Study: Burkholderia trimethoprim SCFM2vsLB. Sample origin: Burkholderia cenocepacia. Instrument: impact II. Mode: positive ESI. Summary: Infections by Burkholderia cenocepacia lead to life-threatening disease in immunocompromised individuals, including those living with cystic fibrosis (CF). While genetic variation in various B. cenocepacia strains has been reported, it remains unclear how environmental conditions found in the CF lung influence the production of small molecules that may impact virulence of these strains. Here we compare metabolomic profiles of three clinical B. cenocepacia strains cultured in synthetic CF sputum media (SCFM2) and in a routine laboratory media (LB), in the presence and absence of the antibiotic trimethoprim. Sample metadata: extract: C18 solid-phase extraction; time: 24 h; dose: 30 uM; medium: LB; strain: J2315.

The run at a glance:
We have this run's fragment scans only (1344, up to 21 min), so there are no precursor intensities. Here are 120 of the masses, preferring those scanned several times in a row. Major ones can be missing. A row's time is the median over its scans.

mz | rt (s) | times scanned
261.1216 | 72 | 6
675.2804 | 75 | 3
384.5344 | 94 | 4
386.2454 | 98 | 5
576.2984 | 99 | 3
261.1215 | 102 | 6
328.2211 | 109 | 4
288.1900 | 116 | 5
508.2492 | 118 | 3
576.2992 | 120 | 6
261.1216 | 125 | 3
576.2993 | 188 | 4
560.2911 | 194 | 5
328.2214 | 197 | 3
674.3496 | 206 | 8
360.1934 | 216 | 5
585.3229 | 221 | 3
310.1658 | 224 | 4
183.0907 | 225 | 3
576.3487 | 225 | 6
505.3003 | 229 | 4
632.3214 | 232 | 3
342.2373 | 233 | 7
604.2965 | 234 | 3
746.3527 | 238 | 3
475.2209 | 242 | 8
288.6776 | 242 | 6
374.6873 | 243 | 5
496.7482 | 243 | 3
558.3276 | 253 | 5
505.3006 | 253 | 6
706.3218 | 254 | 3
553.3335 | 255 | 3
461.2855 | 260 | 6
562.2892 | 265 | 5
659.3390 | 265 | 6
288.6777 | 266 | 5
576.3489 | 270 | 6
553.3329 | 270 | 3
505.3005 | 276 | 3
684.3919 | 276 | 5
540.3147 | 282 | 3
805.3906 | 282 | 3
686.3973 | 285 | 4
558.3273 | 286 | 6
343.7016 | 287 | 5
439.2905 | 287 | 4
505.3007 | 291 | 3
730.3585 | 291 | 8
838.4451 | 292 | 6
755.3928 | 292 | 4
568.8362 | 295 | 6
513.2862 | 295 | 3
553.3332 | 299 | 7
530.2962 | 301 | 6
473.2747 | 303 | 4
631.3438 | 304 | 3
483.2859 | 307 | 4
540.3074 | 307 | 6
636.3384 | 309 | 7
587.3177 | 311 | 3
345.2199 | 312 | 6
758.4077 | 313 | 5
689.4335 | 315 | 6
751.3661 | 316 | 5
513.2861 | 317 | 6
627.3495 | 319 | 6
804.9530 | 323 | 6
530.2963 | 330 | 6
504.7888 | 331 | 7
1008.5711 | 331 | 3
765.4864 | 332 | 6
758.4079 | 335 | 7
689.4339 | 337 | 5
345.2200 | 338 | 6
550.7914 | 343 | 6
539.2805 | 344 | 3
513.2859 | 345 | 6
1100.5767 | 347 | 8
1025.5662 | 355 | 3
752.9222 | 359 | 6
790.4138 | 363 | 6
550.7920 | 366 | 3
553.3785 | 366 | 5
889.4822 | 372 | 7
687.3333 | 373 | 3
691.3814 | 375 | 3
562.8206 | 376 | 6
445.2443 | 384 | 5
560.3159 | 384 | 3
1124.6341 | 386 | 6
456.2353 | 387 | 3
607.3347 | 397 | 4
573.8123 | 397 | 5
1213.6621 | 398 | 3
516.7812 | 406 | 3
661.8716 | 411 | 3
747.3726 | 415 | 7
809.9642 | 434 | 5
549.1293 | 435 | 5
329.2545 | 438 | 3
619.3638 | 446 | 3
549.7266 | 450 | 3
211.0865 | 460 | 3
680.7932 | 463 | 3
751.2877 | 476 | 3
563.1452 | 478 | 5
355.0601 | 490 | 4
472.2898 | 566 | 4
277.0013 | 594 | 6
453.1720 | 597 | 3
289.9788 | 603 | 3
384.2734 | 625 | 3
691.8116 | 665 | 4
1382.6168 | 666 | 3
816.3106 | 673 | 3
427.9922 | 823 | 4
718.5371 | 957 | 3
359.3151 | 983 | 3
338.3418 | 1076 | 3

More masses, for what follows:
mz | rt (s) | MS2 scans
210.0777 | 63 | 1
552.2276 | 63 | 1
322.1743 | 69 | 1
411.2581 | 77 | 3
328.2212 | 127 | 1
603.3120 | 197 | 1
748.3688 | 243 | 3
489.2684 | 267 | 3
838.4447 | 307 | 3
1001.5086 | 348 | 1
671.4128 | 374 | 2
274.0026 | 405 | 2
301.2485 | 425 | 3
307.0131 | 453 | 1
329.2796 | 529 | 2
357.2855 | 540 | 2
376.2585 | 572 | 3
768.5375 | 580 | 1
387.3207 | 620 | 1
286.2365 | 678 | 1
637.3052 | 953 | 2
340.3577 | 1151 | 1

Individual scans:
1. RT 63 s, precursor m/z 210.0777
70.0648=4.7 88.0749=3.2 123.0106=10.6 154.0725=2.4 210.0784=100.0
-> [M+H]+ of C7H15NO4S; best candidate, uncertain: 3[N-Morpholino]propane sulfonic acid, O=S(=O)(O)CCCN1CCOCC1. Confidence 0.68.
Possible structures for C7H15NO4S [M+H]+ (probability):
  3[N-Morpholino]propane sulfonic acid, O=S(=O)(O)CCCN1CCOCC1: 0.68
  other: 0.32
Assigned peaks:
  70.0648 C4H8N+ (C3H8O4S lost)
  88.0749 C4H10NO+ (C3H6O3S lost)
  123.0106 C3H7O3S+ (C4H9NO lost)
  210.0784 C7H16NO4S+ (precursor)

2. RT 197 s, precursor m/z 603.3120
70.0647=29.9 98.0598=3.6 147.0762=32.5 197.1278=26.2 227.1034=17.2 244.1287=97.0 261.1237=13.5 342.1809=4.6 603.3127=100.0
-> [M+H]+ of C29H42N6O8; probably CC(C)C(N)C(=O)N1CCCC1C(=O)NC(Cc1ccc(O)cc1)C(=O)N1CCCC1C(=O)NC(CCC(N)=O)C(=O)O or a near isomer. Confidence 0.77. Class: Polypeptides.
Assigned peaks:
  70.0647 C4H8N+
  147.0762 C5H11N2O3+
  197.1278 C10H17N2O2+
  244.1287 C10H18N3O4+
  261.1237 C14H17N2O3+
  342.1809 C19H24N3O3+
  603.3127 C29H43N6O8+ (precursor)

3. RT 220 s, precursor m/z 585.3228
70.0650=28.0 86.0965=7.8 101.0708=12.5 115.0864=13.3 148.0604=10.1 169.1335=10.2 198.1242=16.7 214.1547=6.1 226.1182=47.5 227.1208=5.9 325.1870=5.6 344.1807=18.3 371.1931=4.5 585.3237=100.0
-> Tentatively CC(C)CC(NC(=O)C(CCC(N)=O)NC(=O)C1CCCN1C(=O)C(N)C(C)C)C(=O)NC(CCC(=O)O)C(=O)O or a related isomer (C26H44N6O9, [M+H]+). Confidence 0.52. Class: Polypeptides.
Possible structures for C26H44N6O9 [M+H]+ (probability):
  CC(C)CC(NC(=O)C(CCC(N)=O)NC(=O)C1CCCN1C(=O)C(N)C(C)C)C(=O)NC(CCC(=O)O)C(=O)O: 0.13
  other: 0.87
Assigned peaks:
  70.0650 C4H8N+
  86.0965 C5H12N+
  101.0708 C4H9N2O+
  115.0864 C5H11N2O+
  169.1335 C9H17N2O+
  198.1242 C9H16N3O2+
  214.1547 C10H20N3O2+
  226.1182 C10H16N3O3+
  371.1931 C16H27N4O6+
  585.3237 C26H45N6O9+ (precursor)

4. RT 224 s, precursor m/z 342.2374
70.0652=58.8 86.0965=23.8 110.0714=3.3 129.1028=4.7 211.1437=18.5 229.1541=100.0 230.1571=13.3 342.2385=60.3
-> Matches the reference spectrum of diprotin A. Formula C17H31N3O4, ion [M+H]+, structure C1(C(=O)NC(C(=O)O)C(C)CC)CCCN1C(=O)C(N)C(C)CC. Stereochemistry is not determined. Class: Organic acids and derivatives > Carboxylic acids and derivatives.
Assigned peaks:
  70.0652 C4H8N+
  86.0965 C5H12N+
  129.1028 C6H13N2O+
  211.1437 C11H19N2O2+ (C6H13NO2 lost)
  229.1541 C11H21N2O3+ (C6H11NO lost)
  342.2385 C17H32N3O4+ (precursor)

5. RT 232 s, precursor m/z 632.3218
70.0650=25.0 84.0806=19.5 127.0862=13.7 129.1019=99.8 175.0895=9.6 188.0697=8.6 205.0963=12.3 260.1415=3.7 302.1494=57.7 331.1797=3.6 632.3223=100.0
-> [M+H]+ of C30H45N7O6S; probably CSCCC(NC(=O)C(C)N)C(=O)NC(CCCCN)C(=O)N1CCCC1C(=O)NC(Cc1c[nH]c2ccccc12)C(=O)O or a near isomer. Confidence 0.71. Class: Polypeptides.
Assigned peaks:
  70.0650 C4H8N+
  84.0806 C5H10N+
  127.0862 C6H11N2O+
  129.1019 C6H13N2O+
  175.0895 C7H15N2OS+
  205.0963 C11H13N2O2+
  632.3223 C30H46N7O6S+ (precursor)

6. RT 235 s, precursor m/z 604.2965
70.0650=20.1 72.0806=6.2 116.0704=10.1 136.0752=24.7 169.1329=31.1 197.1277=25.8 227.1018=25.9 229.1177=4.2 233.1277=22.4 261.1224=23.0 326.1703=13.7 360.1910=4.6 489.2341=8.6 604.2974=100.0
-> [M+H]+ of C29H41N5O9; probably beta-casochemotide-1, CC(C)C(NC(=O)C1CCCN1C(=O)C(N)Cc1ccc(O)cc1)C(=O)NC(CCC(=O)O)C(=O)N1CCCC1C(=O)O or a near isomer. Confidence 0.78. Class: Polypeptides.
Assigned peaks:
  70.0650 C4H8N+
  72.0806 C4H10N+
  116.0704 C5H10NO2+
  136.0752 C8H10NO+
  169.1329 C9H17N2O+
  197.1277 C10H17N2O2+
  227.1018 C10H15N2O4+
  229.1177 C10H17N2O4+
  233.1277 C13H17N2O2+
  261.1224 C14H17N2O3+
  489.2341 C24H33N4O7+ (C5H9NO2 lost)
  604.2974 C29H42N5O9+ (precursor)

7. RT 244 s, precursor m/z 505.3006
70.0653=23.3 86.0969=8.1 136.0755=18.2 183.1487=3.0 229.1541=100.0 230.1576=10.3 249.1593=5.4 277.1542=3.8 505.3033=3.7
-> Tentatively CCC(C)C(NC(=O)C1CCCN1C(=O)C(NC(=O)C(N)Cc1ccc(O)cc1)C(C)CC)C(=O)O or a related isomer (C26H40N4O6, [M+H]+). Confidence 0.53.
Assigned peaks:
  70.0653 C4H8N+
  86.0969 C5H12N+
  136.0755 C8H10NO+
  229.1541 C11H21N2O3+
  249.1593 C14H21N2O2+
  505.3033 C26H41N4O6+ (precursor)

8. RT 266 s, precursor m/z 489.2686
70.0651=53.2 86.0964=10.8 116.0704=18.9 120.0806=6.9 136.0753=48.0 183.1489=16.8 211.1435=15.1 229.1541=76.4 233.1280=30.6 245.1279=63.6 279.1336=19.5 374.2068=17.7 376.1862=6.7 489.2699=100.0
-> Tentatively CC(C)CC(N)C(=O)N1CCCC1C(=O)NC(Cc1ccc(O)cc1)C(=O)N1CCCC1C(=O)O or a related isomer (C25H36N4O6, [M+H]+). Confidence 0.52. Class: Polypeptides.
Possible structures for C25H36N4O6 [M+H]+ (probability):
  CC(C)CC(N)C(=O)N1CCCC1C(=O)NC(Cc1ccc(O)cc1)C(=O)N1CCCC1C(=O)O: 0.11
  other: 0.89
Assigned peaks:
  70.0651 C4H8N+
  86.0964 C5H12N+
  116.0704 C5H10NO2+
  120.0806 C8H10N+
  136.0753 C8H10NO+
  183.1489 C10H19N2O+
  211.1435 C11H19N2O2+
  229.1541 C11H21N2O3+
  233.1280 C13H17N2O2+
  245.1279 C14H17N2O2+
  279.1336 C14H19N2O4+
  374.2068 C20H28N3O4+ (C5H9NO2 lost)
  489.2699 C25H37N4O6+ (precursor)

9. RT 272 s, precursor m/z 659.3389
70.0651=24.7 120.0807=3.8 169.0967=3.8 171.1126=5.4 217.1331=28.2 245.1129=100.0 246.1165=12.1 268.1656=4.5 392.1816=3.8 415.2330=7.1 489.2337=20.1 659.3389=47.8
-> [M+H]+ of C32H46N6O9; probably CC(NC(=O)C(N)C(C)C)C(=O)N1CCCC1C(=O)NC(Cc1ccccc1)C(=O)N1CCCC1C(=O)NC(CCC(=O)O)C(=O)O or a near isomer. Confidence 0.79. Class: Carboxylic acids and derivatives.
Assigned peaks:
  70.0651 C4H8N+
  171.1126 C8H15N2O2+
  217.1331 C13H17N2O+
  268.1656 C13H22N3O3+
  659.3389 C32H47N6O9+ (precursor)

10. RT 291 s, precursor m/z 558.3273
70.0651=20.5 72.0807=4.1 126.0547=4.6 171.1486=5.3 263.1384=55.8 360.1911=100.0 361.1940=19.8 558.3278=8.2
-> [M+H]+ of C29H43N5O6; probably CC(C)C(N)C(=O)NC(C(=O)N1CCCC1C(=O)N1CCCC1C(=O)NC(Cc1ccccc1)C(=O)O)C(C)C or a near isomer. Confidence 0.79. Class: Polypeptides.
Assigned peaks:
  70.0651 C4H8N+
  72.0807 C4H10N+
  126.0547 C6H8NO2+
  171.1486 C9H19N2O+
  263.1384 C14H19N2O3+
  558.3278 C29H44N5O6+ (precursor)

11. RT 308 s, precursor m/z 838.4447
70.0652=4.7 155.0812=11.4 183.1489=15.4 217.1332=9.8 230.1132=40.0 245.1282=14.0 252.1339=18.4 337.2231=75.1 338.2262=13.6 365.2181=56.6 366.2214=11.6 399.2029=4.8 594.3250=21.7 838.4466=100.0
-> Tentatively CCC(C)C(NC(=O)C1CCCN1C(=O)CNC(=O)C1CCCN1C(=O)C(Cc1ccccc1)NC(=O)C1CCCN1)C(=O)N1CCCC1C(=O)NC(CC(N)=O)C(=O)O or a related isomer (C41H59N9O10, [M+H]+). Confidence 0.50. Class: Peptidomimetics.
Assigned peaks:
  70.0652 C4H8N+
  155.0812 C7H11N2O2+
  183.1489 C10H19N2O+
  217.1332 C13H17N2O+
  838.4466 C41H60N9O10+ (precursor)

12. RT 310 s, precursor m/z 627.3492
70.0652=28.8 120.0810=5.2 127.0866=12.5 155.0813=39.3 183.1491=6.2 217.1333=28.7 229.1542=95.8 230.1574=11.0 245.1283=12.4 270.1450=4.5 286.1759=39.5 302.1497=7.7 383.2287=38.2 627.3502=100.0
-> [M+H]+ of C32H46N6O7; probably Isoleucine, L-prolyl-phenylalanyl-prolylglycyl-prolyl-, CCC(C)C(NC(=O)C1CCCN1C(=O)CNC(=O)C1CCCN1C(=O)C(Cc1ccccc1)NC(=O)C1CCCN1)C(=O)O or a near isomer. Confidence 0.71. Class: Polypeptides.
Assigned peaks:
  70.0652 C4H8N+
  120.0810 C8H10N+
  127.0866 C6H11N2O+
  155.0813 C7H11N2O2+
  183.1491 C10H19N2O+
  217.1333 C13H17N2O+
  229.1542 C11H21N2O3+
  245.1283 C14H17N2O2+
  270.1450 C12H20N3O4+
  286.1759 C13H24N3O4+
  302.1497 C16H20N3O3+
  627.3502 C32H47N6O7+ (precursor)

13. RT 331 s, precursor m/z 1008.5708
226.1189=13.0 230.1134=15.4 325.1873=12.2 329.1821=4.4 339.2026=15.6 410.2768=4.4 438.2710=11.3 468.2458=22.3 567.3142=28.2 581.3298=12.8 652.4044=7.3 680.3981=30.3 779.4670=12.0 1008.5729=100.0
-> Tentatively CCC(C)C(NC(=O)C(CCC(=O)O)NC(=O)C(CC(C)C)NC(=O)C(CCC(N)=O)NC(=O)C1CCCN1C(=O)C(N)C(C)C)C(=O)NC(C(=O)N1CCCC1C(=O)NC(CC(N)=O)C(=O)O)C(C)C or a related isomer (C46H77N11O14, [M+H]+). Confidence 0.51.
Possible structures for C46H77N11O14 [M+H]+ (probability):
  CCC(C)C(NC(=O)C(CCC(=O)O)NC(=O)C(CC(C)C)NC(=O)C(CCC(N)=O)NC(=O)C1CCCN1C(=O)C(N)C(C)C)C(=O)NC(C(=O)N1CCCC1C(=O)NC(CC(N)=O)C(=O)O)C(C)C: 0.26
  other: 0.74
Assigned peaks:
  226.1189 C10H16N3O3+
  1008.5729 C46H78N11O14+ (precursor)

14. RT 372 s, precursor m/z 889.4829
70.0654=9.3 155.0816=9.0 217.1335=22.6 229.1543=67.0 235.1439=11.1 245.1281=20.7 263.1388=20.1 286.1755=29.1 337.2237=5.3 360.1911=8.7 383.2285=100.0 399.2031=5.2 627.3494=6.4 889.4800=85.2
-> Tentatively CCC(C)C(NC(=O)C1CCCN1C(=O)CNC(=O)C1CCCN1C(=O)C(Cc1ccccc1)NC(=O)C1CCCN1C(=O)C(Cc1ccc(O)cc1)NC(=O)C(N)C(C)C)C(=O)O or a related isomer (C46H64N8O10, [M+H]+). Confidence 0.51. Class: Carboxylic acids and derivatives.
Possible structures for C46H64N8O10 [M+H]+ (probability):
  CCC(C)C(NC(=O)C1CCCN1C(=O)CNC(=O)C1CCCN1C(=O)C(Cc1ccccc1)NC(=O)C1CCCN1C(=O)C(Cc1ccc(O)cc1)NC(=O)C(N)C(C)C)C(=O)O: 0.37
  CCC(C)C(NC(=O)C1CCCN1C(=O)CNC(=O)C1CCCN1C(=O)C(Cc1ccccc1)NC(=O)C1CCCN1C(=O)C(NC(=O)C(N)Cc1ccc(O)cc1)C(C)C)C(=O)O (in silico): 0.03
  other: 0.60
Assigned peaks:
  70.0654 C4H8N+
  155.0816 C7H11N2O2+
  217.1335 C13H17N2O+
  235.1439 C13H19N2O2+
  889.4800 C46H65N8O10+ (precursor)

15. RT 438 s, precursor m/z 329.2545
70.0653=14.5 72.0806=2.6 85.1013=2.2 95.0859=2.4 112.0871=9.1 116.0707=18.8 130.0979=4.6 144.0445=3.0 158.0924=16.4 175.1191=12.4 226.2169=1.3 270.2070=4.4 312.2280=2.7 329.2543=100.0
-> Formula C16H32N4O3, ion [M+H]+. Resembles C10:0 N-Acyl Arginine (C(CCCC)CCCCC(=O)NC(CCCN=C(N)N)C(=O)O) but not peak for peak; possibly an isomer.
Assigned peaks:
  70.0653 C4H8N+
  72.0806 C4H10N+
  85.1013 C6H13+
  95.0859 C7H11+
  112.0871 C5H10N3+
  116.0707 C5H10NO2+
  130.0979 C5H12N3O+ (C11H21NO2 lost)
  158.0924 C6H12N3O2+ (C10H21NO lost)
  175.1191 C6H15N4O2+ (C10H18O lost)
  226.2169 C14H28NO+ (C2H5N3O2 lost)
  270.2070 C15H28NO3+ (CH5N3 lost)
  312.2280 C16H30N3O3+ (NH3 lost)
  329.2543 C16H33N4O3+ (precursor)

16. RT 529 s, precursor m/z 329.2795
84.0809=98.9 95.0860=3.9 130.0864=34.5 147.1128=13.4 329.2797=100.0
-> Tentatively Lauroyl Lysine, CCCCCCCCCCCC(=O)NCCCCC(N)C(=O)O or a related isomer (C18H36N2O3, [M+H]+). Confidence 0.64. Class: Carboxylic acids and derivatives.
Assigned peaks:
  84.0809 C5H10N+
  130.0864 C6H12NO2+ (C12H25NO lost)
  147.1128 C6H15N2O2+ (C12H22O lost)
  329.2797 C18H37N2O3+ (precursor)

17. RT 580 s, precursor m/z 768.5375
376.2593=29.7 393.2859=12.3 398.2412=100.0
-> [2M+NH4]+ of C21H33N3O3; best candidate, uncertain: CC(C)(C)C(=O)Nc1cc(NC(=O)C(C)(C)C)cc(NC(=O)C(C)(C)C)c1. Another ion of the same compound would help confirm this. Confidence 0.59.

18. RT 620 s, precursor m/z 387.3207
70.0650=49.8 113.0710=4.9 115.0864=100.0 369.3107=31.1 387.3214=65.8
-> Tentatively 3-hydroxyhexadecanoyl ornithine, CCCCCCCCCCCCCC(O)CC(=O)NC(CCCN)C(=O)O or a related isomer (C21H42N2O4, [M+H]+). Confidence 0.55. Class: Carboxylic acids and derivatives.
Assigned peaks:
  70.0650 C4H8N+
  113.0710 C5H9N2O+
  115.0864 C5H11N2O+
  369.3107 C21H41N2O3+ (H2O lost)
  387.3214 C21H43N2O4+ (precursor)

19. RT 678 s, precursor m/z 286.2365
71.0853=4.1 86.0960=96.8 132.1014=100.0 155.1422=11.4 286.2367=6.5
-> Tentatively 2-(decanoylamino)hexanoic acid, CCCCCCCCCC(=O)NC(CCCC)C(=O)O or a related isomer (C16H31NO3, [M+H]+). Confidence 0.51. Class: Carboxylic acids and derivatives.
Assigned peaks:
  71.0853 C5H11+
  86.0960 C5H12N+
  132.1014 C6H14NO2+ (C10H18O lost)
  155.1422 C10H19O+ (C6H13NO2 lost)
  286.2367 C16H32NO3+ (precursor)

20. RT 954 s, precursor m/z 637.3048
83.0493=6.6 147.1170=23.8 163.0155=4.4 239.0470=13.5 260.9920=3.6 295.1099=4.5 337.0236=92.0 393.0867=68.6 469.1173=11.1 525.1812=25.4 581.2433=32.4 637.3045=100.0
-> [M+H]+ of C33H50O8P2; best candidate, uncertain: CC(C)(C)c1ccc(OP2(=O)OCC3(CO2)COP(=O)(Oc2ccc(C(C)(C)C)cc2C(C)(C)C)OC3)c(C(C)(C)C)c1. Confidence 0.64.
Possible structures for C33H50O8P2 [M+H]+ (probability):
  CC(C)(C)c1ccc(OP2(=O)OCC3(CO2)COP(=O)(Oc2ccc(C(C)(C)C)cc2C(C)(C)C)OC3)c(C(C)(C)C)c1: 0.64
  other: 0.36
Assigned peaks:
  83.0493 C5H7O+
  147.1170 C11H15+
  163.0155 C5H8O4P+
  393.0867 C15H23O8P2+
  469.1173 C21H27O8P2+ (C12H24 lost)
  525.1812 C25H35O8P2+ (C8H16 lost)
  581.2433 C29H43O8P2+ (C4H8 lost)
  637.3045 C33H51O8P2+ (precursor)

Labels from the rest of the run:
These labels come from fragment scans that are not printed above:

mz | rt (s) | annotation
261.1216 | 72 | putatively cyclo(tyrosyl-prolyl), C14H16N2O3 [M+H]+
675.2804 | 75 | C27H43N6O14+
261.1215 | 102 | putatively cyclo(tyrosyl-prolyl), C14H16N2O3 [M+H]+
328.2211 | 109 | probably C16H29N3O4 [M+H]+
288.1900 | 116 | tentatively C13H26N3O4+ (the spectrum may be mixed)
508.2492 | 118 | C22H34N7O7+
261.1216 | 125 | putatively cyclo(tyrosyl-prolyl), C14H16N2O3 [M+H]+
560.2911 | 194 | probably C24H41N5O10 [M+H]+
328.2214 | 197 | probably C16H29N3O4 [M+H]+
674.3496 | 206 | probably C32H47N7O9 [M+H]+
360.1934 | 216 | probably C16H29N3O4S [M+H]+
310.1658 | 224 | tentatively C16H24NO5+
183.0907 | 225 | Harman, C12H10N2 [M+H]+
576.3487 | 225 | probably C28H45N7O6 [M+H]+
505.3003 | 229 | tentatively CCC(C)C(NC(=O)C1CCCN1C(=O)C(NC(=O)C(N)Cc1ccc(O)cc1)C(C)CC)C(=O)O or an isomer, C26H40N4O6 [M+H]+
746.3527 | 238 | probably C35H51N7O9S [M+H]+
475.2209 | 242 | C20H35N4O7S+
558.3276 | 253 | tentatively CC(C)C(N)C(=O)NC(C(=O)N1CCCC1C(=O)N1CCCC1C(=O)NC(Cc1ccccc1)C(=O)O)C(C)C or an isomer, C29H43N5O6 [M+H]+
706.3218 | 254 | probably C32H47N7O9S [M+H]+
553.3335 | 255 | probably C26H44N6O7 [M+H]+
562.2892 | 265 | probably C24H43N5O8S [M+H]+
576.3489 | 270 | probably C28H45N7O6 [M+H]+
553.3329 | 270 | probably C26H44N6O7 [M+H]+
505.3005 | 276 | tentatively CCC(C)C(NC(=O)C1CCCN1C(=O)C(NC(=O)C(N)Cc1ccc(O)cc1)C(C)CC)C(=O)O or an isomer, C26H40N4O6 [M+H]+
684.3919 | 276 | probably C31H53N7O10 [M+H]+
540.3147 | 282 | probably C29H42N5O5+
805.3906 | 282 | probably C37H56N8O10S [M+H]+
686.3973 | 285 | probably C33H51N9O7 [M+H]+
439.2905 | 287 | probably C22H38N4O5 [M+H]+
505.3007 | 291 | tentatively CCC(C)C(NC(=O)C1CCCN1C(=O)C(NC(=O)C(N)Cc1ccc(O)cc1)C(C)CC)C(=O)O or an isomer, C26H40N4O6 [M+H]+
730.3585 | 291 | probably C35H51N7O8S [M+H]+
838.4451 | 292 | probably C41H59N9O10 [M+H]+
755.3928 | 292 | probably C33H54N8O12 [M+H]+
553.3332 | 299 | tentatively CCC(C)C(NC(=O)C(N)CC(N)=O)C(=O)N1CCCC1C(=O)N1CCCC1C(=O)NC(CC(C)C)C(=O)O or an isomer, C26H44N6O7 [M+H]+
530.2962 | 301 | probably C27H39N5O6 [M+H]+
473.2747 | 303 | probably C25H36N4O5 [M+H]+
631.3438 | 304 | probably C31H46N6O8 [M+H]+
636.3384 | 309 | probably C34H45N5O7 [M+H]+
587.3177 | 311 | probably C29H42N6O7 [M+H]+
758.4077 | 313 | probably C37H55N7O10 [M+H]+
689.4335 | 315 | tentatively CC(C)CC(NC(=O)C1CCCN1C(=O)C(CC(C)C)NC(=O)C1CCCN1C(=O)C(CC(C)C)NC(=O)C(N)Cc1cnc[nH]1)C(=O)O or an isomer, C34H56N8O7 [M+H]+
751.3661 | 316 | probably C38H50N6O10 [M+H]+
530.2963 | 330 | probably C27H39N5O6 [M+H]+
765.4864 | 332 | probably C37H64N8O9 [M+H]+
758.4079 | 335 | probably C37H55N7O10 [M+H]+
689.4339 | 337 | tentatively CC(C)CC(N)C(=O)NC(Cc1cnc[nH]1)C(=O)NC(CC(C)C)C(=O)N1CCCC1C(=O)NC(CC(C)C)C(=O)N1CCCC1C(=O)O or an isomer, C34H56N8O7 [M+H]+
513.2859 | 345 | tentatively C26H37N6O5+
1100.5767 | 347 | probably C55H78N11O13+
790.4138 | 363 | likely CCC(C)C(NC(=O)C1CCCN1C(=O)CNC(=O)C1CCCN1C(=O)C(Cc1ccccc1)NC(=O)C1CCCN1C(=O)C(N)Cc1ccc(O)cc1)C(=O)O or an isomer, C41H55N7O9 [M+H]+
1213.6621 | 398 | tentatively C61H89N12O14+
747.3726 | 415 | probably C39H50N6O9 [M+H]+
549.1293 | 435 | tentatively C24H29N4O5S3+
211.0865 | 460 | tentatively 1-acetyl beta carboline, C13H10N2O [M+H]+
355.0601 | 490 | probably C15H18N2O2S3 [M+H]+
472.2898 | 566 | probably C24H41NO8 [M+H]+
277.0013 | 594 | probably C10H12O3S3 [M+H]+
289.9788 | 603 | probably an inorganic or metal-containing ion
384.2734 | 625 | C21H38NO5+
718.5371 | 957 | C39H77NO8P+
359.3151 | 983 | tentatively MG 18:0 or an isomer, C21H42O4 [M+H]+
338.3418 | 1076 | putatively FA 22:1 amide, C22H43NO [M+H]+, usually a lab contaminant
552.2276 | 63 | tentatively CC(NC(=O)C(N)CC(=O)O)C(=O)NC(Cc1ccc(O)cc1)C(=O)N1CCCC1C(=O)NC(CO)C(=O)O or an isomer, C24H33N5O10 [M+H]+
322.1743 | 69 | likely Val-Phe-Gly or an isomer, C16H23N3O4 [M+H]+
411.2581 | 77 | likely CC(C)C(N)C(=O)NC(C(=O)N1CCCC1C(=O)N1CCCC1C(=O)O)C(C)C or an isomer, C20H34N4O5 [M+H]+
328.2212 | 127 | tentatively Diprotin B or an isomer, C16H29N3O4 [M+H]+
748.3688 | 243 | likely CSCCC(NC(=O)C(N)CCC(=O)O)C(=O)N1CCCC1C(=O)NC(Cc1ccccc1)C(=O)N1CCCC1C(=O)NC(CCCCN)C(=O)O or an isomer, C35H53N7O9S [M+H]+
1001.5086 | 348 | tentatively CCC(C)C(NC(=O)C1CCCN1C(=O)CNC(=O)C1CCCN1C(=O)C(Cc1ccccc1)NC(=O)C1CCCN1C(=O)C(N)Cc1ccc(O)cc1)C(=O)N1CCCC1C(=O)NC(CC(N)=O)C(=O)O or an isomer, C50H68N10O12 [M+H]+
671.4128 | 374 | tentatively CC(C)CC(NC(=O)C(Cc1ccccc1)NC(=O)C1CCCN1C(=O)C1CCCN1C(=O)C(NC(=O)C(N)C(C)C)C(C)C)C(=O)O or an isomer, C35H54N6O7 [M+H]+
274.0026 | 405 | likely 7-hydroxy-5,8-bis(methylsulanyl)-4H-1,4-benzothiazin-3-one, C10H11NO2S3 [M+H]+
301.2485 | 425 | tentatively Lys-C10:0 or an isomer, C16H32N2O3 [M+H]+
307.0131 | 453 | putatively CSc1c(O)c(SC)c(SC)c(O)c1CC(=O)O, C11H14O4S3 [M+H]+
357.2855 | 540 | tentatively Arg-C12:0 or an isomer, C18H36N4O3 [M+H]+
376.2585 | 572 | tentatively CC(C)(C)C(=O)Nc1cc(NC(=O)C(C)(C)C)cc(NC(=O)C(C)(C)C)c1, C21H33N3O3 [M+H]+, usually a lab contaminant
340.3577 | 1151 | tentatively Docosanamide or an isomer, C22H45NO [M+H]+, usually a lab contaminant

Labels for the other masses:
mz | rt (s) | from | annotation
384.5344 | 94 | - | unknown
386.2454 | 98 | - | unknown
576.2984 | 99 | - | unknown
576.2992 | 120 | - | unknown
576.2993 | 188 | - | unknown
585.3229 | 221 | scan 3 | tentatively CC(C)CC(NC(=O)C(CCC(N)=O)NC(=O)C1CCCN1C(=O)C(N)C(C)C)C(=O)NC(CCC(=O)O)C(=O)O or an isomer, C26H44N6O9 [M+H]+
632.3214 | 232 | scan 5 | likely CSCCC(NC(=O)C(C)N)C(=O)NC(CCCCN)C(=O)N1CCCC1C(=O)NC(Cc1c[nH]c2ccccc12)C(=O)O or an isomer, C30H45N7O6S [M+H]+
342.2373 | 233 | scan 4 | putatively diprotin A or an isomer, C17H31N3O4 [M+H]+
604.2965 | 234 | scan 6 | likely beta-casochemotide-1 or an isomer, C29H41N5O9 [M+H]+
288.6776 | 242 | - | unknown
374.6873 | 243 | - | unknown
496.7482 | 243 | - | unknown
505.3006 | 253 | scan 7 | tentatively CCC(C)C(NC(=O)C1CCCN1C(=O)C(NC(=O)C(N)Cc1ccc(O)cc1)C(C)CC)C(=O)O or an isomer, C26H40N4O6 [M+H]+
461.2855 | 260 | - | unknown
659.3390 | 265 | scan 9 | likely CC(NC(=O)C(N)C(C)C)C(=O)N1CCCC1C(=O)NC(Cc1ccccc1)C(=O)N1CCCC1C(=O)NC(CCC(=O)O)C(=O)O or an isomer, C32H46N6O9 [M+H]+
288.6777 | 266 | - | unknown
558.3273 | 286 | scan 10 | likely CC(C)C(N)C(=O)NC(C(=O)N1CCCC1C(=O)N1CCCC1C(=O)NC(Cc1ccccc1)C(=O)O)C(C)C or an isomer, C29H43N5O6 [M+H]+
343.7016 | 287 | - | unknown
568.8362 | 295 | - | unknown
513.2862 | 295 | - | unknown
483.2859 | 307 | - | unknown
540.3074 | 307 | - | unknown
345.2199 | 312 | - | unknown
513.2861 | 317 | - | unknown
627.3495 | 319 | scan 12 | likely Isoleucine, L-prolyl-phenylalanyl-prolylglycyl-prolyl- or an isomer, C32H46N6O7 [M+H]+
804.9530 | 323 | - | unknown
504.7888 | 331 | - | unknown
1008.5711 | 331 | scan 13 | tentatively CCC(C)C(NC(=O)C(CCC(=O)O)NC(=O)C(CC(C)C)NC(=O)C(CCC(N)=O)NC(=O)C1CCCN1C(=O)C(N)C(C)C)C(=O)NC(C(=O)N1CCCC1C(=O)NC(CC(N)=O)C(=O)O)C(C)C or an isomer, C46H77N11O14 [M+H]+
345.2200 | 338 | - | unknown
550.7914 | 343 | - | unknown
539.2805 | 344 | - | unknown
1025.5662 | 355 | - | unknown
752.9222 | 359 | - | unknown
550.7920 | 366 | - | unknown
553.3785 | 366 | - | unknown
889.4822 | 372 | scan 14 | tentatively CCC(C)C(NC(=O)C1CCCN1C(=O)CNC(=O)C1CCCN1C(=O)C(Cc1ccccc1)NC(=O)C1CCCN1C(=O)C(Cc1ccc(O)cc1)NC(=O)C(N)C(C)C)C(=O)O or an isomer, C46H64N8O10 [M+H]+
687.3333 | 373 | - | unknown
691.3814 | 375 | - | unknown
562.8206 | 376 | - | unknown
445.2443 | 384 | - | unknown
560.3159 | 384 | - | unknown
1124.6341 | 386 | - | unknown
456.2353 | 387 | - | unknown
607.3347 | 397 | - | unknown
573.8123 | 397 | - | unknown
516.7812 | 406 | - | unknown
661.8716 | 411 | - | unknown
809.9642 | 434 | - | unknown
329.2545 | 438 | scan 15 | tentatively C10:0 N-Acyl Arginine or an isomer, C16H32N4O3 [M+H]+
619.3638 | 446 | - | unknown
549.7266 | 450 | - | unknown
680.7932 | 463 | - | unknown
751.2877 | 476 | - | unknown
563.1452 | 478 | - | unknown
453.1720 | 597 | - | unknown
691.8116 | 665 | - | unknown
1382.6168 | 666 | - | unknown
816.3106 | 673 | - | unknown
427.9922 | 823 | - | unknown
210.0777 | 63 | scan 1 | tentatively 3[N-Morpholino]propane sulfonic acid, C7H15NO4S [M+H]+, usually a lab contaminant
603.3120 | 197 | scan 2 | likely CC(C)C(N)C(=O)N1CCCC1C(=O)NC(Cc1ccc(O)cc1)C(=O)N1CCCC1C(=O)NC(CCC(N)=O)C(=O)O or an isomer, C29H42N6O8 [M+H]+
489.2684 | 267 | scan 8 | tentatively CC(C)CC(N)C(=O)N1CCCC1C(=O)NC(Cc1ccc(O)cc1)C(=O)N1CCCC1C(=O)O or an isomer, C25H36N4O6 [M+H]+
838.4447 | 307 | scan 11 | tentatively CCC(C)C(NC(=O)C1CCCN1C(=O)CNC(=O)C1CCCN1C(=O)C(Cc1ccccc1)NC(=O)C1CCCN1)C(=O)N1CCCC1C(=O)NC(CC(N)=O)C(=O)O or an isomer, C41H59N9O10 [M+H]+
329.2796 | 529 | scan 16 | tentatively Lauroyl Lysine or an isomer, C18H36N2O3 [M+H]+
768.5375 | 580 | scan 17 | tentatively CC(C)(C)C(=O)Nc1cc(NC(=O)C(C)(C)C)cc(NC(=O)C(C)(C)C)c1, C21H33N3O3 [2M+NH4]+, usually a lab contaminant
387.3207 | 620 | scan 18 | tentatively 3-hydroxyhexadecanoyl ornithine or an isomer, C21H42N2O4 [M+H]+
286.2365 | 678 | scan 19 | tentatively 2-(decanoylamino)hexanoic acid or an isomer, C16H31NO3 [M+H]+
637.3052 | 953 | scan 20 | tentatively CC(C)(C)c1ccc(OP2(=O)OCC3(CO2)COP(=O)(Oc2ccc(C(C)(C)C)cc2C(C)(C)C)OC3)c(C(C)(C)C)c1, C33H50O8P2 [M+H]+, usually a lab contaminant

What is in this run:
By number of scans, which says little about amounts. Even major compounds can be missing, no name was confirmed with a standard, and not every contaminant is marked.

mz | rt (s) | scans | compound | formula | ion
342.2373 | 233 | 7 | putatively diprotin A or an isomer | C17H31N3O4 | [M+H]+
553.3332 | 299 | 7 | tentatively CCC(C)C(NC(=O)C(N)CC(N)=O)C(=O)N1CCCC1C(=O)N1CCCC1C(=O)NC(CC(C)C)C(=O)O or an isomer | C26H44N6O7 | [M+H]+
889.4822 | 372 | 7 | tentatively CCC(C)C(NC(=O)C1CCCN1C(=O)CNC(=O)C1CCCN1C(=O)C(Cc1ccccc1)NC(=O)C1CCCN1C(=O)C(Cc1ccc(O)cc1)NC(=O)C(N)C(C)C)C(=O)O or an isomer | C46H64N8O10 | [M+H]+
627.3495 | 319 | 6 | likely Isoleucine, L-prolyl-phenylalanyl-prolylglycyl-prolyl- or an isomer | C32H46N6O7 | [M+H]+
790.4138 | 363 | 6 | likely CCC(C)C(NC(=O)C1CCCN1C(=O)CNC(=O)C1CCCN1C(=O)C(Cc1ccccc1)NC(=O)C1CCCN1C(=O)C(N)Cc1ccc(O)cc1)C(=O)O or an isomer | C41H55N7O9 | [M+H]+
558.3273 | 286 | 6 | likely CC(C)C(N)C(=O)NC(C(=O)N1CCCC1C(=O)N1CCCC1C(=O)NC(Cc1ccccc1)C(=O)O)C(C)C or an isomer | C29H43N5O6 | [M+H]+
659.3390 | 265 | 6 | likely CC(NC(=O)C(N)C(C)C)C(=O)N1CCCC1C(=O)NC(Cc1ccccc1)C(=O)N1CCCC1C(=O)NC(CCC(=O)O)C(=O)O or an isomer | C32H46N6O9 | [M+H]+
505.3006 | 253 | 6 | tentatively CCC(C)C(NC(=O)C1CCCN1C(=O)C(NC(=O)C(N)Cc1ccc(O)cc1)C(C)CC)C(=O)O or an isomer | C26H40N4O6 | [M+H]+
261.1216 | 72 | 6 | putatively cyclo(tyrosyl-prolyl) | C14H16N2O3 | [M+H]+
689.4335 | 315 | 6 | tentatively CC(C)CC(NC(=O)C1CCCN1C(=O)C(CC(C)C)NC(=O)C1CCCN1C(=O)C(CC(C)C)NC(=O)C(N)Cc1cnc[nH]1)C(=O)O or an isomer | C34H56N8O7 | [M+H]+
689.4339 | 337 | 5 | tentatively CC(C)CC(N)C(=O)NC(Cc1cnc[nH]1)C(=O)NC(CC(C)C)C(=O)N1CCCC1C(=O)NC(CC(C)C)C(=O)N1CCCC1C(=O)O or an isomer | C34H56N8O7 | [M+H]+
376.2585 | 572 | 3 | tentatively CC(C)(C)C(=O)Nc1cc(NC(=O)C(C)(C)C)cc(NC(=O)C(C)(C)C)c1, usually a lab contaminant | C21H33N3O3 | [M+H]+
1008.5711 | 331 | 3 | tentatively CCC(C)C(NC(=O)C(CCC(=O)O)NC(=O)C(CC(C)C)NC(=O)C(CCC(N)=O)NC(=O)C1CCCN1C(=O)C(N)C(C)C)C(=O)NC(C(=O)N1CCCC1C(=O)NC(CC(N)=O)C(=O)O)C(C)C or an isomer | C46H77N11O14 | [M+H]+
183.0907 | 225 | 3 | Harman | C12H10N2 | [M+H]+
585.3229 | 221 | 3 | tentatively CC(C)CC(NC(=O)C(CCC(N)=O)NC(=O)C1CCCN1C(=O)C(N)C(C)C)C(=O)NC(CCC(=O)O)C(=O)O or an isomer | C26H44N6O9 | [M+H]+
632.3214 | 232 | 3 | likely CSCCC(NC(=O)C(C)N)C(=O)NC(CCCCN)C(=O)N1CCCC1C(=O)NC(Cc1c[nH]c2ccccc12)C(=O)O or an isomer | C30H45N7O6S | [M+H]+
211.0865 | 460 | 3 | tentatively 1-acetyl beta carboline | C13H10N2O | [M+H]+
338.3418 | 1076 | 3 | putatively FA 22:1 amide, usually a lab contaminant | C22H43NO | [M+H]+
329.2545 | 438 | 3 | tentatively C10:0 N-Acyl Arginine or an isomer | C16H32N4O3 | [M+H]+
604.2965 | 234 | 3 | likely beta-casochemotide-1 or an isomer | C29H41N5O9 | [M+H]+
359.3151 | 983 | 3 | tentatively MG 18:0 or an isomer | C21H42O4 | [M+H]+
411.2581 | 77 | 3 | likely CC(C)C(N)C(=O)NC(C(=O)N1CCCC1C(=O)N1CCCC1C(=O)O)C(C)C or an isomer | C20H34N4O5 | [M+H]+
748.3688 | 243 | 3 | likely CSCCC(NC(=O)C(N)CCC(=O)O)C(=O)N1CCCC1C(=O)NC(Cc1ccccc1)C(=O)N1CCCC1C(=O)NC(CCCCN)C(=O)O or an isomer | C35H53N7O9S | [M+H]+
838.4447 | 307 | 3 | tentatively CCC(C)C(NC(=O)C1CCCN1C(=O)CNC(=O)C1CCCN1C(=O)C(Cc1ccccc1)NC(=O)C1CCCN1)C(=O)N1CCCC1C(=O)NC(CC(N)=O)C(=O)O or an isomer | C41H59N9O10 | [M+H]+
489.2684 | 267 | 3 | tentatively CC(C)CC(N)C(=O)N1CCCC1C(=O)NC(Cc1ccc(O)cc1)C(=O)N1CCCC1C(=O)O or an isomer | C25H36N4O6 | [M+H]+
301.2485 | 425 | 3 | tentatively Lys-C10:0 or an isomer | C16H32N2O3 | [M+H]+
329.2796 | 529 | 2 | tentatively Lauroyl Lysine or an isomer | C18H36N2O3 | [M+H]+
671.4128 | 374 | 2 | tentatively CC(C)CC(NC(=O)C(Cc1ccccc1)NC(=O)C1CCCN1C(=O)C1CCCN1C(=O)C(NC(=O)C(N)C(C)C)C(C)C)C(=O)O or an isomer | C35H54N6O7 | [M+H]+
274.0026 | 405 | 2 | likely 7-hydroxy-5,8-bis(methylsulanyl)-4H-1,4-benzothiazin-3-one | C10H11NO2S3 | [M+H]+
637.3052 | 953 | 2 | tentatively CC(C)(C)c1ccc(OP2(=O)OCC3(CO2)COP(=O)(Oc2ccc(C(C)(C)C)cc2C(C)(C)C)OC3)c(C(C)(C)C)c1, usually a lab contaminant | C33H50O8P2 | [M+H]+
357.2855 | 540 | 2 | tentatively Arg-C12:0 or an isomer | C18H36N4O3 | [M+H]+
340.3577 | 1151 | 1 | tentatively Docosanamide or an isomer, usually a lab contaminant | C22H45NO | [M+H]+
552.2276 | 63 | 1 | tentatively CC(NC(=O)C(N)CC(=O)O)C(=O)NC(Cc1ccc(O)cc1)C(=O)N1CCCC1C(=O)NC(CO)C(=O)O or an isomer | C24H33N5O10 | [M+H]+
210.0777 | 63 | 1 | tentatively 3[N-Morpholino]propane sulfonic acid, usually a lab contaminant | C7H15NO4S | [M+H]+
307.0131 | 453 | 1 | putatively CSc1c(O)c(SC)c(SC)c(O)c1CC(=O)O | C11H14O4S3 | [M+H]+
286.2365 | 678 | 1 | tentatively 2-(decanoylamino)hexanoic acid or an isomer | C16H31NO3 | [M+H]+
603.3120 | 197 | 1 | likely CC(C)C(N)C(=O)N1CCCC1C(=O)NC(Cc1ccc(O)cc1)C(=O)N1CCCC1C(=O)NC(CCC(N)=O)C(=O)O or an isomer | C29H42N6O8 | [M+H]+
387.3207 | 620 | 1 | tentatively 3-hydroxyhexadecanoyl ornithine or an isomer | C21H42N2O4 | [M+H]+
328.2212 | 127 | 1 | tentatively Diprotin B or an isomer | C16H29N3O4 | [M+H]+
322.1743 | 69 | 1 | likely Val-Phe-Gly or an isomer | C16H23N3O4 | [M+H]+
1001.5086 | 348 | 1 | tentatively CCC(C)C(NC(=O)C1CCCN1C(=O)CNC(=O)C1CCCN1C(=O)C(Cc1ccccc1)NC(=O)C1CCCN1C(=O)C(N)Cc1ccc(O)cc1)C(=O)N1CCCC1C(=O)NC(CC(N)=O)C(=O)O or an isomer | C50H68N10O12 | [M+H]+